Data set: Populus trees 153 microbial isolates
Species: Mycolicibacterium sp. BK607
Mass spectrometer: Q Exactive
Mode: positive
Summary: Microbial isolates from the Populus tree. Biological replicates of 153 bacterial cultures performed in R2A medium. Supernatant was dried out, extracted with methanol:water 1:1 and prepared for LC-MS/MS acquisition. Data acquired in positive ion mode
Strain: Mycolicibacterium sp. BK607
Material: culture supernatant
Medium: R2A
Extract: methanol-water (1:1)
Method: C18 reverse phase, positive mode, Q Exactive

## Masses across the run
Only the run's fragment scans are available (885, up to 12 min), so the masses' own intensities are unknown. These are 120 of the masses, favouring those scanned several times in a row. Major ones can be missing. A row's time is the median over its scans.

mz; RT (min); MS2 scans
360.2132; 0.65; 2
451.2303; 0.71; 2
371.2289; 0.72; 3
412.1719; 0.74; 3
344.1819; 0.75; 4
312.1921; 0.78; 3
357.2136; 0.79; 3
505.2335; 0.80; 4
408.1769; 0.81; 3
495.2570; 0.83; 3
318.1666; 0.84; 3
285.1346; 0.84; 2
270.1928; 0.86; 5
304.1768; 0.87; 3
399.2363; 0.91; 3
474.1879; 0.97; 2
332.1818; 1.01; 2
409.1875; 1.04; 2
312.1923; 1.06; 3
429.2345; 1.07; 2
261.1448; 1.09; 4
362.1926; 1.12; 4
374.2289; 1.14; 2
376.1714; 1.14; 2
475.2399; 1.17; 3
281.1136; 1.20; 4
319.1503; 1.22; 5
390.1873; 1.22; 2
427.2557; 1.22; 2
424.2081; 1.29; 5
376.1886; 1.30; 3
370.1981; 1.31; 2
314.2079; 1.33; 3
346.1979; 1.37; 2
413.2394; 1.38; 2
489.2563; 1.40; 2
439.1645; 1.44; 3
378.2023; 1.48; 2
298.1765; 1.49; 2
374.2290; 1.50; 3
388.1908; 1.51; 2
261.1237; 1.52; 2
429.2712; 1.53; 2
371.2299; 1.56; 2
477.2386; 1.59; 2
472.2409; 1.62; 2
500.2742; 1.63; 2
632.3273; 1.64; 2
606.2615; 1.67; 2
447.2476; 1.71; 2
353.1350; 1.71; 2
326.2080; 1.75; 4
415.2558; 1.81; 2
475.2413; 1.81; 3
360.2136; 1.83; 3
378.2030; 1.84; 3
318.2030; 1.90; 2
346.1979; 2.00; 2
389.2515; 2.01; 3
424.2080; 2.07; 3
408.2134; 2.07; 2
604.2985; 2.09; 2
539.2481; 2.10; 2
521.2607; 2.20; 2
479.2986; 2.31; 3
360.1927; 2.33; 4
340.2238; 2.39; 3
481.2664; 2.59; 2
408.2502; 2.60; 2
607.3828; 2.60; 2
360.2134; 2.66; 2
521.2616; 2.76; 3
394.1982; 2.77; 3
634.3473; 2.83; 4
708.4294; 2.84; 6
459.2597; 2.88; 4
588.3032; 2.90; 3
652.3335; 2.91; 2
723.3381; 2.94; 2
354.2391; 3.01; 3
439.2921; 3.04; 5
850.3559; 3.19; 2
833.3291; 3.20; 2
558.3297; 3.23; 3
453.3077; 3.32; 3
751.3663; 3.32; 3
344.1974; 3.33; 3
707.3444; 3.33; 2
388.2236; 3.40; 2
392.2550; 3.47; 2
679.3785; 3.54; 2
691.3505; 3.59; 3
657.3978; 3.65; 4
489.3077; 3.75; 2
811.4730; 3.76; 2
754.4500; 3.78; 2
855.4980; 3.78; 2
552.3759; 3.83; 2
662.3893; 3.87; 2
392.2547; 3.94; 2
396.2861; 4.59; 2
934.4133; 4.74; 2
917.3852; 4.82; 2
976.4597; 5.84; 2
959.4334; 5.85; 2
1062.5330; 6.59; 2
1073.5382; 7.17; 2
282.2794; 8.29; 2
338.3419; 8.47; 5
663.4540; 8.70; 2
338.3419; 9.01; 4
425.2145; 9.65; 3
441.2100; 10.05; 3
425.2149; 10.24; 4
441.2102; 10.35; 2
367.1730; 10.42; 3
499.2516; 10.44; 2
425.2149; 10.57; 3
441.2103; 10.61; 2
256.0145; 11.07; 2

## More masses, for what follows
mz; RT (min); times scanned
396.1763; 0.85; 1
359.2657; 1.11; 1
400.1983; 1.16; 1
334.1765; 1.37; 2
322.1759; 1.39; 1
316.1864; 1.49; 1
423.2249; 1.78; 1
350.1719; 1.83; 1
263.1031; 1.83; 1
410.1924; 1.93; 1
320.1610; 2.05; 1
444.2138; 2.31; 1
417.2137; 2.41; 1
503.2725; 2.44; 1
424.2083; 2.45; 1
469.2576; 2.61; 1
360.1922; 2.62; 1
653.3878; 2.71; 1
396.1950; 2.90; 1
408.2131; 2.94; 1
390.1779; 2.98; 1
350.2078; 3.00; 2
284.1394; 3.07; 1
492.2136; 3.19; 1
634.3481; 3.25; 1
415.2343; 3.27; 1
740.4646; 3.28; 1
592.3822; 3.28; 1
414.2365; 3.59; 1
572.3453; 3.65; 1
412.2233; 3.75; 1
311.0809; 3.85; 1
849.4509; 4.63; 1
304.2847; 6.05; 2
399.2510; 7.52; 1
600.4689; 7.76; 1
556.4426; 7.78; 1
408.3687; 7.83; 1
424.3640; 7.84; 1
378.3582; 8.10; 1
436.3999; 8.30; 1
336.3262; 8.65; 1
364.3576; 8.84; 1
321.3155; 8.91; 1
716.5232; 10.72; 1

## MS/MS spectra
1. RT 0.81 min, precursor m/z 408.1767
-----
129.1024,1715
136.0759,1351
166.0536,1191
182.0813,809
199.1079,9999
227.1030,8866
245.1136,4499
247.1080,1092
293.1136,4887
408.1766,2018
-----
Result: Fragment formulas: 293.1136 C14H17N2O5+, 247.1080 C13H15N2O3+, 245.1136 C10H17N2O5+, 227.1030 C10H15N2O4+, 199.1079 C9H15N2O3+, 136.0759 C8H10NO+. [M+H]+ of C19H25N3O7; a weak lead is Pro-Glu-Tyr, O=C(O)CCC(NC(=O)C1CCCN1)C(=O)NC(Cc1ccc(O)cc1)C(=O)O or something close to it.
Ranked candidates for C19H25N3O7 [M+H]+:
Pro-Glu-Tyr, O=C(O)CCC(NC(=O)C1CCCN1)C(=O)NC(Cc1ccc(O)cc1)C(=O)O, p=0.30
none of these, p=0.70

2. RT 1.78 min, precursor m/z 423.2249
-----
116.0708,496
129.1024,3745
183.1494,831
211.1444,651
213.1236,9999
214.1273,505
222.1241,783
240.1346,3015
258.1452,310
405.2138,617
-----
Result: Fragment formulas: 240.1346 C11H18N3O3+, 222.1241 C11H16N3O2+, 213.1236 C10H17N2O3+, 183.1494 C10H19N2O+. [M+H]+ of C20H30N4O6; a weak lead is Glu-Lys-Phe, NCCCCC(NC(=O)C(N)CCC(=O)O)C(=O)NC(Cc1ccccc1)C(=O)O or something close to it.
Ranked candidates for C20H30N4O6 [M+H]+:
Glu-Lys-Phe, NCCCCC(NC(=O)C(N)CCC(=O)O)C(=O)NC(Cc1ccccc1)C(=O)O, p=0.22
none of these, p=0.78

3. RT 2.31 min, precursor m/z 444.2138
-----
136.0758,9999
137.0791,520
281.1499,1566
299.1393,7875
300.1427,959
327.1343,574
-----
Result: Peaks explained: 327.1343 C18H19N2O4+, 299.1393 C17H19N2O3+, 281.1499 C14H21N2O4+, 136.0758 C8H10NO+. [M+H]+ of C23H29N3O6; a weak lead is Tyr-Tyr-Val, CC(C)C(NC(=O)C(Cc1ccc(O)cc1)NC(=O)C(N)Cc1ccc(O)cc1)C(=O)O or something close to it.

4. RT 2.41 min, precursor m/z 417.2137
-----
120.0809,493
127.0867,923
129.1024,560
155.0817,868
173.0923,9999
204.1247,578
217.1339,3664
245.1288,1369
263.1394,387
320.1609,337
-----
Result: [M+H]+ of C21H28N4O5; a weak lead is O=C(O)CNC(=O)C1CCCN1C(=O)C(Cc1ccccc1)NC(=O)C1CCCN1 or something close to it.

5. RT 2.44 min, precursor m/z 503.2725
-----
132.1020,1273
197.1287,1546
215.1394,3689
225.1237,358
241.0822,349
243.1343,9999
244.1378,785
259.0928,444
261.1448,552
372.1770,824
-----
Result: Fragment formulas: 243.1343 C11H19N2O4+, 215.1394 C10H19N2O3+, 197.1287 C10H17N2O2+. [M+H]+ of C22H38N4O9; a weak lead is CC(C)CC(N)C(=O)NC(CCC(=O)O)C(=O)NC(CCC(=O)O)C(=O)NC(CC(C)C)C(=O)O or something close to it. Likely class: Polypeptides.
Ranked candidates for C22H38N4O9 [M+H]+:
CC(C)CC(N)C(=O)NC(CCC(=O)O)C(=O)NC(CCC(=O)O)C(=O)NC(CC(C)C)C(=O)O, p=0.16
none of these, p=0.84

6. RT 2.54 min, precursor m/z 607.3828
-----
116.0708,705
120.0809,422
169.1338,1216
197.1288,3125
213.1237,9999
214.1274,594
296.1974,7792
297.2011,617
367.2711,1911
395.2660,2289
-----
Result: Fragment formulas: 395.2660 C20H35N4O4+, 296.1974 C15H26N3O3+, 213.1237 C10H17N2O3+, 197.1288 C10H17N2O2+. [M+H]+ of C30H50N6O7; a weak lead is CC(C)C(NC(=O)C1CCCN1)C(=O)NC(C(=O)NC(C(=O)N1CCCC1C(=O)N1CCCC1C(=O)O)C(C)C)C(C)C or something close to it. Likely class: Polypeptides.

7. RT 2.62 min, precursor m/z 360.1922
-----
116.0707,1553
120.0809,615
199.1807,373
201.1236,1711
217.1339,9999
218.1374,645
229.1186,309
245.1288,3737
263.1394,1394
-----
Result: Likely Pro-Phe-Pro, O=C(NC(Cc1ccccc1)C(=O)N1CCCC1C(=O)O)C1CCCN1 or a close isomer (C19H25N3O4, [M+H]+). Likely class: Polypeptides.

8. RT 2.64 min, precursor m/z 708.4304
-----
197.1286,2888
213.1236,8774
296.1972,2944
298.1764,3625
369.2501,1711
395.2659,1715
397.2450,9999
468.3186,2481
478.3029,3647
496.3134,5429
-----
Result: Likely CC(C)C(NC(=O)C(NC(=O)C1CCCN1C(=O)C(N)C(C)O)C(C)C)C(=O)NC(C(=O)N1CCCC1C(=O)N1CCCC1C(=O)O)C(C)C or a close isomer (C34H57N7O9, [M+H]+). Likely class: Polypeptides.

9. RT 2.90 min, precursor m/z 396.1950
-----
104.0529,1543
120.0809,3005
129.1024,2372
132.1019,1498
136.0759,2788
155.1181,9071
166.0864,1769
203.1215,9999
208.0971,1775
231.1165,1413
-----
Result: Fragment formulas: 203.1215 C9H19N2OS+, 155.1181 C8H15N2O+. [M+H]+ of C19H29N3O4S; a weak lead is Val-Met-Phe, CSCCC(NC(=O)C(N)C(C)C)C(=O)NC(Cc1ccccc1)C(=O)O or something close to it. Likely class: Polypeptides.

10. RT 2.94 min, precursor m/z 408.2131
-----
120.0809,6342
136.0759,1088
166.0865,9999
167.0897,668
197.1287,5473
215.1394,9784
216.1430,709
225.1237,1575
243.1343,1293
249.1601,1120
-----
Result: Fragments: 225.1237 C11H17N2O3+, 215.1394 C10H19N2O3+, 197.1287 C10H17N2O2+, 166.0865 C9H12NO2+. [M+H]+ of C20H29N3O6; a weak lead is Glu-Leu-Phe, CC(C)CC(NC(=O)C(N)CCC(=O)O)C(=O)NC(Cc1ccccc1)C(=O)O or something close to it. Likely class: Polypeptides.
Ranked candidates for C20H29N3O6 [M+H]+:
Glu-Leu-Phe, CC(C)CC(NC(=O)C(N)CCC(=O)O)C(=O)NC(Cc1ccccc1)C(=O)O, p=0.27
none of these, p=0.73

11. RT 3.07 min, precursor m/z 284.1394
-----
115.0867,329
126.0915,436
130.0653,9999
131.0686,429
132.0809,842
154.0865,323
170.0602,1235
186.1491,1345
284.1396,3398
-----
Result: Characteristic ions: 130.0653 indolylmethyl (quinolinium). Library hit: cyclo(L-Trp-L-Pro); C16H17N3O2; [M+H]+; O=C1NC(Cc2c[nH]c3ccccc23)C(=O)N2CCCC12. A positional isomer or stereoisomer could give the same spectrum. (Organic acids and derivatives / Carboxylic acids and derivatives)

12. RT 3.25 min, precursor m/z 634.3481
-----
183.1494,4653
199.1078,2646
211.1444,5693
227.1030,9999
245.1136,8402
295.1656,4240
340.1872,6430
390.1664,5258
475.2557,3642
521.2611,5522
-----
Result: Peaks explained: 340.1872 C16H26N3O5+, 245.1136 C10H17N2O5+, 227.1030 C10H15N2O4+, 211.1444 C11H19N2O2+. [M+H]+ of C31H47N5O9; a weak lead is CCC(C)C(NC(=O)C(Cc1ccc(O)cc1)NC(=O)C(CC(C)C)NC(=O)C1CCCN1C(=O)C(N)CCC(=O)O)C(=O)O or something close to it. Likely class: Polypeptides.

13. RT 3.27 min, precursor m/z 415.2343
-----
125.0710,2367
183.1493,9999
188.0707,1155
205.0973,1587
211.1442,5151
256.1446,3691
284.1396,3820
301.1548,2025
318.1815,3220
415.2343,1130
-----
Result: Peaks explained: 284.1396 C16H18N3O2+, 256.1446 C15H18N3O+, 211.1442 C11H19N2O2+, 183.1493 C10H19N2O+. [M+H]+ of C22H30N4O4; a weak lead is CCC(C)C(NC(=O)C(Cc1c[nH]c2ccccc12)NC(=O)C1CCCN1)C(=O)O or something close to it. Likely class: Carboxylic acids and derivatives.

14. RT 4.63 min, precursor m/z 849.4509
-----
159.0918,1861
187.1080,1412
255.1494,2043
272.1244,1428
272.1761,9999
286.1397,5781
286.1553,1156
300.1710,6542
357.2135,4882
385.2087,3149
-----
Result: [M+H]+ of C43H60N8O10; a weak lead is CCC(C)C(NC(=O)C(N)Cc1c[nH]c2ccccc12)C(=O)NC(CC(C)C)C(=O)NCC(=O)NC(CC(=O)O)C(=O)NC(C(=O)NC(Cc1ccccc1)C(=O)O)C(C)C or something close to it. Likely class: Polypeptides.

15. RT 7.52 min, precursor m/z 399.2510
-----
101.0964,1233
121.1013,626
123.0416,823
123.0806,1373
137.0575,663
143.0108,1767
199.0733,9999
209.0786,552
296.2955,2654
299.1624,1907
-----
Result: Peaks explained: 299.1624 C12H28O6P+, 199.0733 C6H16O5P+. [M+H]+ of C18H39O7P, probably Tri(butoxyethyl)phosphate, CCCCOCCOP(=O)(OCCOCCCC)OCCOCCCC. Likely class: Organic phosphoric acids and derivatives.
Ranked candidates for C18H39O7P [M+H]+:
Tri(butoxyethyl)phosphate, CCCCOCCOP(=O)(OCCOCCCC)OCCOCCCC, p=0.90
none of these, p=0.10

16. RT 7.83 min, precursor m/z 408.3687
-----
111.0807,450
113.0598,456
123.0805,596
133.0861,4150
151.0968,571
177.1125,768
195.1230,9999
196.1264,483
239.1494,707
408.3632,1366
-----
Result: Peaks explained: 195.1230 C8H19O5+, 151.0968 C6H15O4+, 123.0805 C8H11O+, 113.0598 C6H9O2+. [M+NH4]+ of C22H46O5; a weak lead is 2-[2-[2-(2-tetradecoxyethoxy)ethoxy]ethoxy]ethanol, CCCCCCCCCCCCCCOCCOCCOCCOCCO or something close to it. Likely class: Organooxygen compounds.

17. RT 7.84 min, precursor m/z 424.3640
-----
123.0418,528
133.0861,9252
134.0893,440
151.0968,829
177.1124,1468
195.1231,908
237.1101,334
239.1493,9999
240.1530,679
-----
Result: Assigned ions: 239.1493 C10H23O6+, 195.1231 C8H19O5+, 151.0968 C6H15O4+. Likely Laureth-5, CCCCCCCCCCCCOCCOCCOCCOCCOCCO or a close isomer (C22H46O6, [M+NH4]+). Likely class: Organooxygen compounds.
Ranked candidates for C22H46O6 [M+NH4]+:
Laureth-5, CCCCCCCCCCCCOCCOCCOCCOCCOCCO, p=0.44
CCCCCCCCCCC(C)OCCOCCOCCOCCOCCO, p=0.17
CCCCCCCCCC(CC)OCCOCCOCCOCCOCCO, p=0.04
CCCCCCCC(CCCC)OCCOCCOCCOCCOCCO, p=0.03
none of these, p=0.32

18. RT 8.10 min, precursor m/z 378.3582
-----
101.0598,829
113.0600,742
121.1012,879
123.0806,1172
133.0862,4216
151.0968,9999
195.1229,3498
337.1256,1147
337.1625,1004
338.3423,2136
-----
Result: Assigned product ions: 151.0968 C6H15O4+, 123.0806 C8H11O+, 121.1012 C9H13+. [M+NH4]+ of C21H44O4; a weak lead is 2-[2-(2-pentadecoxyethoxy)ethoxy]ethanol, CCCCCCCCCCCCCCCOCCOCCOCCO or something close to it.

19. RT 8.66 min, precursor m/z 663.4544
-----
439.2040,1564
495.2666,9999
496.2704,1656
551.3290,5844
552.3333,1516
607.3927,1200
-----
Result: Precursor loses C4H8 to 607.3927. Fragments: 607.3927 C38H56O4P+, 551.3290 C34H48O4P+, 495.2666 C30H40O4P+, 439.2040 C26H32O4P+. [M+H]+ of C42H63O4P, probably Tris(2,4-di-tert-butylphenyl)phosphate, CC(C)(C)c1ccc(OP(=O)(Oc2ccc(C(C)(C)C)cc2C(C)(C)C)Oc2ccc(C(C)(C)C)cc2C(C)(C)C)c(C(C)(C)C)c1. Likely class: Organic phosphoric acids and derivatives.
Ranked candidates for C42H63O4P [M+H]+:
Tris(2,4-di-tert-butylphenyl)phosphate, CC(C)(C)c1ccc(OP(=O)(Oc2ccc(C(C)(C)C)cc2C(C)(C)C)Oc2ccc(C(C)(C)C)cc2C(C)(C)C)c(C(C)(C)C)c1, p=0.83
none of these, p=0.17

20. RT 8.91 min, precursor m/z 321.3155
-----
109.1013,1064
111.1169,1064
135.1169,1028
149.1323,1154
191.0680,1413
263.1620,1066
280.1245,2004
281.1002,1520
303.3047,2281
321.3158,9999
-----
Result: Precursor loses H2O to 303.3047. Peaks explained: 303.3047 C22H39+, 149.1323 C11H17+, 111.1169 C8H15+, 109.1013 C8H13+. Tentatively the lipid FA 22:1 (C22H42O2, [M+H-H2O]+).

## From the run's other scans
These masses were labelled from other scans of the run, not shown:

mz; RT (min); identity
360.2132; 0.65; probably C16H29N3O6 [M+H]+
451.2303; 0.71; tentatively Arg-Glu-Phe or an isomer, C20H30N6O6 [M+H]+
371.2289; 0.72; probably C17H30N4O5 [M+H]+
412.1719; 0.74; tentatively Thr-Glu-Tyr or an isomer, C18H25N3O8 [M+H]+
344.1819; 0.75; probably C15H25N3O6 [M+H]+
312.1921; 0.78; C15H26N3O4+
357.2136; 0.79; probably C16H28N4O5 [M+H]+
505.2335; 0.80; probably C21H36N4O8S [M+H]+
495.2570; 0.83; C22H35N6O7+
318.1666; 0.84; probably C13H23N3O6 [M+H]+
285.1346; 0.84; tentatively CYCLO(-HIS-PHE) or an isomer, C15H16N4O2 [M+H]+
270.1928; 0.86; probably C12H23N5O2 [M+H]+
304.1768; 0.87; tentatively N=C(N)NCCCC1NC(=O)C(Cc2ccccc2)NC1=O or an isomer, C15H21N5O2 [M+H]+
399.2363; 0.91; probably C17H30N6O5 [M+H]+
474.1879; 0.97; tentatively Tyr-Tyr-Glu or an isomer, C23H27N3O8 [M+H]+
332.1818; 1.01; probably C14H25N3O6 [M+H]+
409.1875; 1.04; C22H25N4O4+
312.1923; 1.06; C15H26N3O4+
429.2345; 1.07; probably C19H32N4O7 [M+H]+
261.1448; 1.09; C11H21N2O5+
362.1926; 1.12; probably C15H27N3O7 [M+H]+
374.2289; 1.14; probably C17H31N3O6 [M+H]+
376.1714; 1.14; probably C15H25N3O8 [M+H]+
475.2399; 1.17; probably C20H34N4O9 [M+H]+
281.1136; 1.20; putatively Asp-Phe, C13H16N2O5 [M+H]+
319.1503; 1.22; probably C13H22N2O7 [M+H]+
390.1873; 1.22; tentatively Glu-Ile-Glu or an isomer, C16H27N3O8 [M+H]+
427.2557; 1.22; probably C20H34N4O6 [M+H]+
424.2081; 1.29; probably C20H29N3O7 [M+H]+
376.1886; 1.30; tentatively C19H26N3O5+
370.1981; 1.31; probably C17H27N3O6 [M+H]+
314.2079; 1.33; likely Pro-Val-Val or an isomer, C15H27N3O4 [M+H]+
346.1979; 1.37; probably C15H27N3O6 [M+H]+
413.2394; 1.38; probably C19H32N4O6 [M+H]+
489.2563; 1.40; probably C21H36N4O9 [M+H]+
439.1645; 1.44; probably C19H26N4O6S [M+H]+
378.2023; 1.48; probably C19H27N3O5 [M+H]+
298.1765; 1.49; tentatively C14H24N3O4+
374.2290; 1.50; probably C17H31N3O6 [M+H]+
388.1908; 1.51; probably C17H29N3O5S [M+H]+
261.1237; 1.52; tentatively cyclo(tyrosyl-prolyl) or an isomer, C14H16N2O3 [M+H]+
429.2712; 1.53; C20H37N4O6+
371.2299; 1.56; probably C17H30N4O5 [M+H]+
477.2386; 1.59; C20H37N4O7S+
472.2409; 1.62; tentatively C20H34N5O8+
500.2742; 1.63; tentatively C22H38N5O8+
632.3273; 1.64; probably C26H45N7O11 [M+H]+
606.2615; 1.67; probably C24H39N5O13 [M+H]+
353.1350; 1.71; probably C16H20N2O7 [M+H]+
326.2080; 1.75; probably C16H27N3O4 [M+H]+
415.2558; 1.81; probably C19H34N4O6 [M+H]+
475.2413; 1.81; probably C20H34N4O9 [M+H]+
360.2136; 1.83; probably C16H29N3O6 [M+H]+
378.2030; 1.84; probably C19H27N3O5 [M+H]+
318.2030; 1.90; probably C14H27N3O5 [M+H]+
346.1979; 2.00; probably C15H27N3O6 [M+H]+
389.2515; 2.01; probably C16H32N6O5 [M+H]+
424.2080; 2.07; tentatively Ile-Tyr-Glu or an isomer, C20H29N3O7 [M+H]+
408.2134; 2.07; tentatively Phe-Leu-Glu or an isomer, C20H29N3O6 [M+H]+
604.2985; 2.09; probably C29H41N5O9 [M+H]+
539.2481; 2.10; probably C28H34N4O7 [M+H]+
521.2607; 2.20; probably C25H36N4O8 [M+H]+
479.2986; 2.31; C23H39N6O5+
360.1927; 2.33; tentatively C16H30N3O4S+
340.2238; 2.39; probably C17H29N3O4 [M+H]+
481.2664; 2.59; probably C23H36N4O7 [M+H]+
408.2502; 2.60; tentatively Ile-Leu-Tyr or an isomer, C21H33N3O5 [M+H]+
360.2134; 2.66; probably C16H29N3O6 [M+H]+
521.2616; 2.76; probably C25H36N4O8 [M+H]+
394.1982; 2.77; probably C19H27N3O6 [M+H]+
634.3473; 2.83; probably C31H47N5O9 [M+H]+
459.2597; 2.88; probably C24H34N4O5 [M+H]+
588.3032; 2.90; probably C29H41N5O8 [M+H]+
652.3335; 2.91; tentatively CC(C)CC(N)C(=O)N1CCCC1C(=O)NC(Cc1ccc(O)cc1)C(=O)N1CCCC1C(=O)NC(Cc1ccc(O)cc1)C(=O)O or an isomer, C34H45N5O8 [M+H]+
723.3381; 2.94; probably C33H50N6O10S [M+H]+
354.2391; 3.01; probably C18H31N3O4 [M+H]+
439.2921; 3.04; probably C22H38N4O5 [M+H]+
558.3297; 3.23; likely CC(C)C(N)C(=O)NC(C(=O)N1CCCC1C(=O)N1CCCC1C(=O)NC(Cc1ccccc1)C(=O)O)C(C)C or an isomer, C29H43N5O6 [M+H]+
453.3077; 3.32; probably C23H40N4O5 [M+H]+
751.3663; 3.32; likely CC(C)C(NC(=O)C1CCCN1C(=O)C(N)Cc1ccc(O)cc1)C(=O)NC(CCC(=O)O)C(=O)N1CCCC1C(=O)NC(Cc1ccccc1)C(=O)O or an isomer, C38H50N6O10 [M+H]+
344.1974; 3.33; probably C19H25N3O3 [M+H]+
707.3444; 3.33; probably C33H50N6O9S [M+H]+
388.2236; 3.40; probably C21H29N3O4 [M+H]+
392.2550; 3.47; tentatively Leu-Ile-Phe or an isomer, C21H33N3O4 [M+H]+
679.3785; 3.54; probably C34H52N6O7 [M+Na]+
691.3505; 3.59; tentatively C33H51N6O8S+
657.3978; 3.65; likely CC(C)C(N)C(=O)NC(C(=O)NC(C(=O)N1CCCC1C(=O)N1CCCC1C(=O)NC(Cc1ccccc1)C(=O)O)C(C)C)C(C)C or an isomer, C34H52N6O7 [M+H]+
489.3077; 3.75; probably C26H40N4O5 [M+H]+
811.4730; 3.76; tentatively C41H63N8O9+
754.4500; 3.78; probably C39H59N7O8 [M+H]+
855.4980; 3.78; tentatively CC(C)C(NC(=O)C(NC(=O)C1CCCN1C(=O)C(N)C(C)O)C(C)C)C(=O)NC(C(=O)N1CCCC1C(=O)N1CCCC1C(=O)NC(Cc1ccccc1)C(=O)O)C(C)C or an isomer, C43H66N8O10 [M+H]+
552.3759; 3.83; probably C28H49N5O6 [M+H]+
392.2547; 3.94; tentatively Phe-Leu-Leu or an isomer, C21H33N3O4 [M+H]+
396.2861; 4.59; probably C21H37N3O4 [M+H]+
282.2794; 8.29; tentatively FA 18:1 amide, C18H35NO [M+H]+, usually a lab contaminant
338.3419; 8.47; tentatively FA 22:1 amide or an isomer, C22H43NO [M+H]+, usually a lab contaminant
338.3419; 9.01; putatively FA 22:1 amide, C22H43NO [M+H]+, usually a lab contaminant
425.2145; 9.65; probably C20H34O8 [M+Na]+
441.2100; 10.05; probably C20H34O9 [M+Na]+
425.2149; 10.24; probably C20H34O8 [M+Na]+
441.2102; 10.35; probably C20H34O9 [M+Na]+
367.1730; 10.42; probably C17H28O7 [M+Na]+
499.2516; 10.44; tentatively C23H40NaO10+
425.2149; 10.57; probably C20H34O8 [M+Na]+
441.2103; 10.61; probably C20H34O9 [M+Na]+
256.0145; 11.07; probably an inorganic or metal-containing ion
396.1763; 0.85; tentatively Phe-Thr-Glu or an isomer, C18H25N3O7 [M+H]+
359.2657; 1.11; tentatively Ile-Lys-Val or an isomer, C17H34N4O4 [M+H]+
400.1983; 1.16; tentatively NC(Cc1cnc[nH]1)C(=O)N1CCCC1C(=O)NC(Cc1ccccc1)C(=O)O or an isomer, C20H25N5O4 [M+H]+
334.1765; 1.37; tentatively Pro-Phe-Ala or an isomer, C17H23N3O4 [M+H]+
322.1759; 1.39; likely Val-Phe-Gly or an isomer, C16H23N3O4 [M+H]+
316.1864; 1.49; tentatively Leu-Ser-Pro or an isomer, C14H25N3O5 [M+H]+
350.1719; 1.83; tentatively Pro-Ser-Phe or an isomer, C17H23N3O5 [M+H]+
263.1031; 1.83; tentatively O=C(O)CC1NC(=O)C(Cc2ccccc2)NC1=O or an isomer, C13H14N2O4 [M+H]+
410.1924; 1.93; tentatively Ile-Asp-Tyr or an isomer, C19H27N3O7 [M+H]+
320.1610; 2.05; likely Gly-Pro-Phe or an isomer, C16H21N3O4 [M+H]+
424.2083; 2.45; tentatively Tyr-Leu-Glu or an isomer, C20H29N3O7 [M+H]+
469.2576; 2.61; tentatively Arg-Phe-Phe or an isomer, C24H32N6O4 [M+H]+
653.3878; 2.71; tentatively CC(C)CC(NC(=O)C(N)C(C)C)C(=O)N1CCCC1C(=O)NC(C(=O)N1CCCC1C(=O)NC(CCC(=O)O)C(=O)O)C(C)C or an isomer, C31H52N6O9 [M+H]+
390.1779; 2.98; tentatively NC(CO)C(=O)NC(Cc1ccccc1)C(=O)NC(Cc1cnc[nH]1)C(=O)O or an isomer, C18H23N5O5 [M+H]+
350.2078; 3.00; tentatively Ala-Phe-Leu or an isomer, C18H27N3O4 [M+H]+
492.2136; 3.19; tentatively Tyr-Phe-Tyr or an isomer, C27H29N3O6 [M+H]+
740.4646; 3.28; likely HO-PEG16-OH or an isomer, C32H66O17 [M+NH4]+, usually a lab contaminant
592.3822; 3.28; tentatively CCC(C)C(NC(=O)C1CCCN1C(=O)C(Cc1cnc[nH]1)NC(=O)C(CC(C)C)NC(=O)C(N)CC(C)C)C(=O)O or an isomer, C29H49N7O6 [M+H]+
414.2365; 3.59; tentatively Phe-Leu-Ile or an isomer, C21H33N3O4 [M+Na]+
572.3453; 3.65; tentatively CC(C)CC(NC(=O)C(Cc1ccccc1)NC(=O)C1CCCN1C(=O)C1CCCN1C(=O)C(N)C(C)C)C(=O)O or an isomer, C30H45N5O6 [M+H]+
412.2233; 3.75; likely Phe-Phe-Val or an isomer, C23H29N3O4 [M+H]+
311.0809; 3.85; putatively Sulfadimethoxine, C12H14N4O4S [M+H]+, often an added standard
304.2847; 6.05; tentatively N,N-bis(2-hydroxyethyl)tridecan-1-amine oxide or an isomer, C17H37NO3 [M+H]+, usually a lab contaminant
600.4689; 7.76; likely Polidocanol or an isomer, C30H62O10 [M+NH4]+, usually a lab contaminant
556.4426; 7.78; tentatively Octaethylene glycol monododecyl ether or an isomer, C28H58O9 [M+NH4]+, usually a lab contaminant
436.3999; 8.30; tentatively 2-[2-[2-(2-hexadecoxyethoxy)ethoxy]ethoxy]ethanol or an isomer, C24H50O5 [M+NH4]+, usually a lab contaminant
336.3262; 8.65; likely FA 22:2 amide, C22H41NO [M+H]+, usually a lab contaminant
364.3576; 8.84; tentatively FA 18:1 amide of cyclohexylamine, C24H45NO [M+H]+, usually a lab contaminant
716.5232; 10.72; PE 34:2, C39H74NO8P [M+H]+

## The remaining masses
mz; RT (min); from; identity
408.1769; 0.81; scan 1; tentatively Pro-Glu-Tyr or an isomer, C19H25N3O7 [M+H]+
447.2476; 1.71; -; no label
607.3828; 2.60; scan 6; tentatively CC(C)C(NC(=O)C1CCCN1)C(=O)NC(C(=O)NC(C(=O)N1CCCC1C(=O)N1CCCC1C(=O)O)C(C)C)C(C)C or an isomer, C30H50N6O7 [M+H]+
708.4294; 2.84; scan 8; likely CC(C)C(NC(=O)C(NC(=O)C1CCCN1C(=O)C(N)C(C)O)C(C)C)C(=O)NC(C(=O)N1CCCC1C(=O)N1CCCC1C(=O)O)C(C)C or an isomer, C34H57N7O9 [M+H]+
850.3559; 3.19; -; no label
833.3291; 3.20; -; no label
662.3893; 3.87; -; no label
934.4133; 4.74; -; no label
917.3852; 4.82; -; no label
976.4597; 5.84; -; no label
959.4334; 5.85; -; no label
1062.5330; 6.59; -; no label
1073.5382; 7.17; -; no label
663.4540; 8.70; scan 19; likely Tris(2,4-di-tert-butylphenyl)phosphate, C42H63O4P [M+H]+, usually a lab contaminant
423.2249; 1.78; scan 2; tentatively Glu-Lys-Phe or an isomer, C20H30N4O6 [M+H]+
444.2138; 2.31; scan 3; tentatively Tyr-Tyr-Val or an isomer, C23H29N3O6 [M+H]+
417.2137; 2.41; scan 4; tentatively O=C(O)CNC(=O)C1CCCN1C(=O)C(Cc1ccccc1)NC(=O)C1CCCN1 or an isomer, C21H28N4O5 [M+H]+
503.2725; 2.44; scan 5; tentatively CC(C)CC(N)C(=O)NC(CCC(=O)O)C(=O)NC(CCC(=O)O)C(=O)NC(CC(C)C)C(=O)O or an isomer, C22H38N4O9 [M+H]+
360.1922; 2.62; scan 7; likely Pro-Phe-Pro or an isomer, C19H25N3O4 [M+H]+
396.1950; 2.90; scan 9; tentatively Val-Met-Phe or an isomer, C19H29N3O4S [M+H]+
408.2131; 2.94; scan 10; tentatively Glu-Leu-Phe or an isomer, C20H29N3O6 [M+H]+
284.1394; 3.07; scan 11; putatively cyclo(L-Trp-L-Pro), C16H17N3O2 [M+H]+
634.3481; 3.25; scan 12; tentatively CCC(C)C(NC(=O)C(Cc1ccc(O)cc1)NC(=O)C(CC(C)C)NC(=O)C1CCCN1C(=O)C(N)CCC(=O)O)C(=O)O or an isomer, C31H47N5O9 [M+H]+
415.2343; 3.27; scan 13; tentatively CCC(C)C(NC(=O)C(Cc1c[nH]c2ccccc12)NC(=O)C1CCCN1)C(=O)O or an isomer, C22H30N4O4 [M+H]+
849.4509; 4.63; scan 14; tentatively CCC(C)C(NC(=O)C(N)Cc1c[nH]c2ccccc12)C(=O)NC(CC(C)C)C(=O)NCC(=O)NC(CC(=O)O)C(=O)NC(C(=O)NC(Cc1ccccc1)C(=O)O)C(C)C or an isomer, C43H60N8O10 [M+H]+
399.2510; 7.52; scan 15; likely Tri(butoxyethyl)phosphate, C18H39O7P [M+H]+, usually a lab contaminant
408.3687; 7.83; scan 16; tentatively 2-[2-[2-(2-tetradecoxyethoxy)ethoxy]ethoxy]ethanol or an isomer, C22H46O5 [M+NH4]+, usually a lab contaminant
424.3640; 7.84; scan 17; likely Laureth-5 or an isomer, C22H46O6 [M+NH4]+, usually a lab contaminant
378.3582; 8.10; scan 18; tentatively 2-[2-(2-pentadecoxyethoxy)ethoxy]ethanol or an isomer, C21H44O4 [M+NH4]+, usually a lab contaminant
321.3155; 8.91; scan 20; tentatively FA 22:1, C22H42O2 [M+H-H2O]+

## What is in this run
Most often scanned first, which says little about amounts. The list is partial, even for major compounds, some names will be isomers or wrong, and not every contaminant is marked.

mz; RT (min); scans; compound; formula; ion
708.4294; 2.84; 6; likely CC(C)C(NC(=O)C(NC(=O)C1CCCN1C(=O)C(N)C(C)O)C(C)C)C(=O)NC(C(=O)N1CCCC1C(=O)N1CCCC1C(=O)O)C(C)C or an isomer; C34H57N7O9; [M+H]+
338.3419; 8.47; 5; tentatively FA 22:1 amide or an isomer, usually a lab contaminant; C22H43NO; [M+H]+
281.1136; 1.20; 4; putatively Asp-Phe; C13H16N2O5; [M+H]+
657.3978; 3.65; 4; likely CC(C)C(N)C(=O)NC(C(=O)NC(C(=O)N1CCCC1C(=O)N1CCCC1C(=O)NC(Cc1ccccc1)C(=O)O)C(C)C)C(C)C or an isomer; C34H52N6O7; [M+H]+
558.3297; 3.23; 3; likely CC(C)C(N)C(=O)NC(C(=O)N1CCCC1C(=O)N1CCCC1C(=O)NC(Cc1ccccc1)C(=O)O)C(C)C or an isomer; C29H43N5O6; [M+H]+
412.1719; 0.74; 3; tentatively Thr-Glu-Tyr or an isomer; C18H25N3O8; [M+H]+
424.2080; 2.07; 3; tentatively Ile-Tyr-Glu or an isomer; C20H29N3O7; [M+H]+
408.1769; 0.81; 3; tentatively Pro-Glu-Tyr or an isomer; C19H25N3O7; [M+H]+
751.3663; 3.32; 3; likely CC(C)C(NC(=O)C1CCCN1C(=O)C(N)Cc1ccc(O)cc1)C(=O)NC(CCC(=O)O)C(=O)N1CCCC1C(=O)NC(Cc1ccccc1)C(=O)O or an isomer; C38H50N6O10; [M+H]+
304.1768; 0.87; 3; tentatively N=C(N)NCCCC1NC(=O)C(Cc2ccccc2)NC1=O or an isomer; C15H21N5O2; [M+H]+
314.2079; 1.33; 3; likely Pro-Val-Val or an isomer; C15H27N3O4; [M+H]+
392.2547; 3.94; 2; tentatively Phe-Leu-Leu or an isomer; C21H33N3O4; [M+H]+
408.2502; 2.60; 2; tentatively Ile-Leu-Tyr or an isomer; C21H33N3O5; [M+H]+
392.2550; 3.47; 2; tentatively Leu-Ile-Phe or an isomer; C21H33N3O4; [M+H]+
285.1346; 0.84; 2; tentatively CYCLO(-HIS-PHE) or an isomer; C15H16N4O2; [M+H]+
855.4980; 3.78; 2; tentatively CC(C)C(NC(=O)C(NC(=O)C1CCCN1C(=O)C(N)C(C)O)C(C)C)C(=O)NC(C(=O)N1CCCC1C(=O)N1CCCC1C(=O)NC(Cc1ccccc1)C(=O)O)C(C)C or an isomer; C43H66N8O10; [M+H]+
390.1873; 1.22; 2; tentatively Glu-Ile-Glu or an isomer; C16H27N3O8; [M+H]+
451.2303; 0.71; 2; tentatively Arg-Glu-Phe or an isomer; C20H30N6O6; [M+H]+
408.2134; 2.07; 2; tentatively Phe-Leu-Glu or an isomer; C20H29N3O6; [M+H]+
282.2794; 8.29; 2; tentatively FA 18:1 amide, usually a lab contaminant; C18H35NO; [M+H]+
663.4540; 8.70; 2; likely Tris(2,4-di-tert-butylphenyl)phosphate, usually a lab contaminant; C42H63O4P; [M+H]+
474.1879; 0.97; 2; tentatively Tyr-Tyr-Glu or an isomer; C23H27N3O8; [M+H]+
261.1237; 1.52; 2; tentatively cyclo(tyrosyl-prolyl) or an isomer; C14H16N2O3; [M+H]+
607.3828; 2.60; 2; tentatively CC(C)C(NC(=O)C1CCCN1)C(=O)NC(C(=O)NC(C(=O)N1CCCC1C(=O)N1CCCC1C(=O)O)C(C)C)C(C)C or an isomer; C30H50N6O7; [M+H]+
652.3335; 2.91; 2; tentatively CC(C)CC(N)C(=O)N1CCCC1C(=O)NC(Cc1ccc(O)cc1)C(=O)N1CCCC1C(=O)NC(Cc1ccc(O)cc1)C(=O)O or an isomer; C34H45N5O8; [M+H]+
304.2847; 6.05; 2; tentatively N,N-bis(2-hydroxyethyl)tridecan-1-amine oxide or an isomer, usually a lab contaminant; C17H37NO3; [M+H]+
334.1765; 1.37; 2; tentatively Pro-Phe-Ala or an isomer; C17H23N3O4; [M+H]+
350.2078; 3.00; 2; tentatively Ala-Phe-Leu or an isomer; C18H27N3O4; [M+H]+
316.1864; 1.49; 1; tentatively Leu-Ser-Pro or an isomer; C14H25N3O5; [M+H]+
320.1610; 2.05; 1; likely Gly-Pro-Phe or an isomer; C16H21N3O4; [M+H]+
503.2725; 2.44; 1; tentatively CC(C)CC(N)C(=O)NC(CCC(=O)O)C(=O)NC(CCC(=O)O)C(=O)NC(CC(C)C)C(=O)O or an isomer; C22H38N4O9; [M+H]+
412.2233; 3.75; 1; likely Phe-Phe-Val or an isomer; C23H29N3O4; [M+H]+
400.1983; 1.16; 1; tentatively NC(Cc1cnc[nH]1)C(=O)N1CCCC1C(=O)NC(Cc1ccccc1)C(=O)O or an isomer; C20H25N5O4; [M+H]+
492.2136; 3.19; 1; tentatively Tyr-Phe-Tyr or an isomer; C27H29N3O6; [M+H]+
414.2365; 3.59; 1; tentatively Phe-Leu-Ile or an isomer; C21H33N3O4; [M+Na]+
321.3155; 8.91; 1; tentatively FA 22:1; C22H42O2; [M+H-H2O]+
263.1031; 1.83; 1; tentatively O=C(O)CC1NC(=O)C(Cc2ccccc2)NC1=O or an isomer; C13H14N2O4; [M+H]+
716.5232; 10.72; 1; PE 34:2; C39H74NO8P; [M+H]+
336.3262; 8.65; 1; likely FA 22:2 amide, usually a lab contaminant; C22H41NO; [M+H]+
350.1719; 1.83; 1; tentatively Pro-Ser-Phe or an isomer; C17H23N3O5; [M+H]+
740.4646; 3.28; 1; likely HO-PEG16-OH or an isomer, usually a lab contaminant; C32H66O17; [M+NH4]+
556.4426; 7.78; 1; tentatively Octaethylene glycol monododecyl ether or an isomer, usually a lab contaminant; C28H58O9; [M+NH4]+
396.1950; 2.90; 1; tentatively Val-Met-Phe or an isomer; C19H29N3O4S; [M+H]+
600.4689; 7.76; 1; likely Polidocanol or an isomer, usually a lab contaminant; C30H62O10; [M+NH4]+
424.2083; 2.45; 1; tentatively Tyr-Leu-Glu or an isomer; C20H29N3O7; [M+H]+
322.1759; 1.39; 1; likely Val-Phe-Gly or an isomer; C16H23N3O4; [M+H]+
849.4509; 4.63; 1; tentatively CCC(C)C(NC(=O)C(N)Cc1c[nH]c2ccccc12)C(=O)NC(CC(C)C)C(=O)NCC(=O)NC(CC(=O)O)C(=O)NC(C(=O)NC(Cc1ccccc1)C(=O)O)C(C)C or an isomer; C43H60N8O10; [M+H]+
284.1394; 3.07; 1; putatively cyclo(L-Trp-L-Pro); C16H17N3O2; [M+H]+
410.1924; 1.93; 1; tentatively Ile-Asp-Tyr or an isomer; C19H27N3O7; [M+H]+
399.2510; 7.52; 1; likely Tri(butoxyethyl)phosphate, usually a lab contaminant; C18H39O7P; [M+H]+
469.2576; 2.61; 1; tentatively Arg-Phe-Phe or an isomer; C24H32N6O4; [M+H]+
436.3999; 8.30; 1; tentatively 2-[2-[2-(2-hexadecoxyethoxy)ethoxy]ethoxy]ethanol or an isomer, usually a lab contaminant; C24H50O5; [M+NH4]+
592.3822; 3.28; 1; tentatively CCC(C)C(NC(=O)C1CCCN1C(=O)C(Cc1cnc[nH]1)NC(=O)C(CC(C)C)NC(=O)C(N)CC(C)C)C(=O)O or an isomer; C29H49N7O6; [M+H]+
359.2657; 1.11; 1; tentatively Ile-Lys-Val or an isomer; C17H34N4O4; [M+H]+
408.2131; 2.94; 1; tentatively Glu-Leu-Phe or an isomer; C20H29N3O6; [M+H]+
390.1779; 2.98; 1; tentatively NC(CO)C(=O)NC(Cc1ccccc1)C(=O)NC(Cc1cnc[nH]1)C(=O)O or an isomer; C18H23N5O5; [M+H]+
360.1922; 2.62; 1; likely Pro-Phe-Pro or an isomer; C19H25N3O4; [M+H]+
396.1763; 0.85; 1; tentatively Phe-Thr-Glu or an isomer; C18H25N3O7; [M+H]+
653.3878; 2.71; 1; tentatively CC(C)CC(NC(=O)C(N)C(C)C)C(=O)N1CCCC1C(=O)NC(C(=O)N1CCCC1C(=O)NC(CCC(=O)O)C(=O)O)C(C)C or an isomer; C31H52N6O9; [M+H]+
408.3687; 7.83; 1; tentatively 2-[2-[2-(2-tetradecoxyethoxy)ethoxy]ethoxy]ethanol or an isomer, usually a lab contaminant; C22H46O5; [M+NH4]+
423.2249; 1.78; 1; tentatively Glu-Lys-Phe or an isomer; C20H30N4O6; [M+H]+
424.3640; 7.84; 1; likely Laureth-5 or an isomer, usually a lab contaminant; C22H46O6; [M+NH4]+
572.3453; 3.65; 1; tentatively CC(C)CC(NC(=O)C(Cc1ccccc1)NC(=O)C1CCCN1C(=O)C1CCCN1C(=O)C(N)C(C)C)C(=O)O or an isomer; C30H45N5O6; [M+H]+
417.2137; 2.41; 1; tentatively O=C(O)CNC(=O)C1CCCN1C(=O)C(Cc1ccccc1)NC(=O)C1CCCN1 or an isomer; C21H28N4O5; [M+H]+
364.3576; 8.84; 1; tentatively FA 18:1 amide of cyclohexylamine, usually a lab contaminant; C24H45NO; [M+H]+
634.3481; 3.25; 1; tentatively CCC(C)C(NC(=O)C(Cc1ccc(O)cc1)NC(=O)C(CC(C)C)NC(=O)C1CCCN1C(=O)C(N)CCC(=O)O)C(=O)O or an isomer; C31H47N5O9; [M+H]+
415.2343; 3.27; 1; tentatively CCC(C)C(NC(=O)C(Cc1c[nH]c2ccccc12)NC(=O)C1CCCN1)C(=O)O or an isomer; C22H30N4O4; [M+H]+
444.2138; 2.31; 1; tentatively Tyr-Tyr-Val or an isomer; C23H29N3O6; [M+H]+
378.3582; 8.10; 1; tentatively 2-[2-(2-pentadecoxyethoxy)ethoxy]ethanol or an isomer, usually a lab contaminant; C21H44O4; [M+NH4]+
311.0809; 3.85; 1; putatively Sulfadimethoxine, often an added standard; C12H14N4O4S; [M+H]+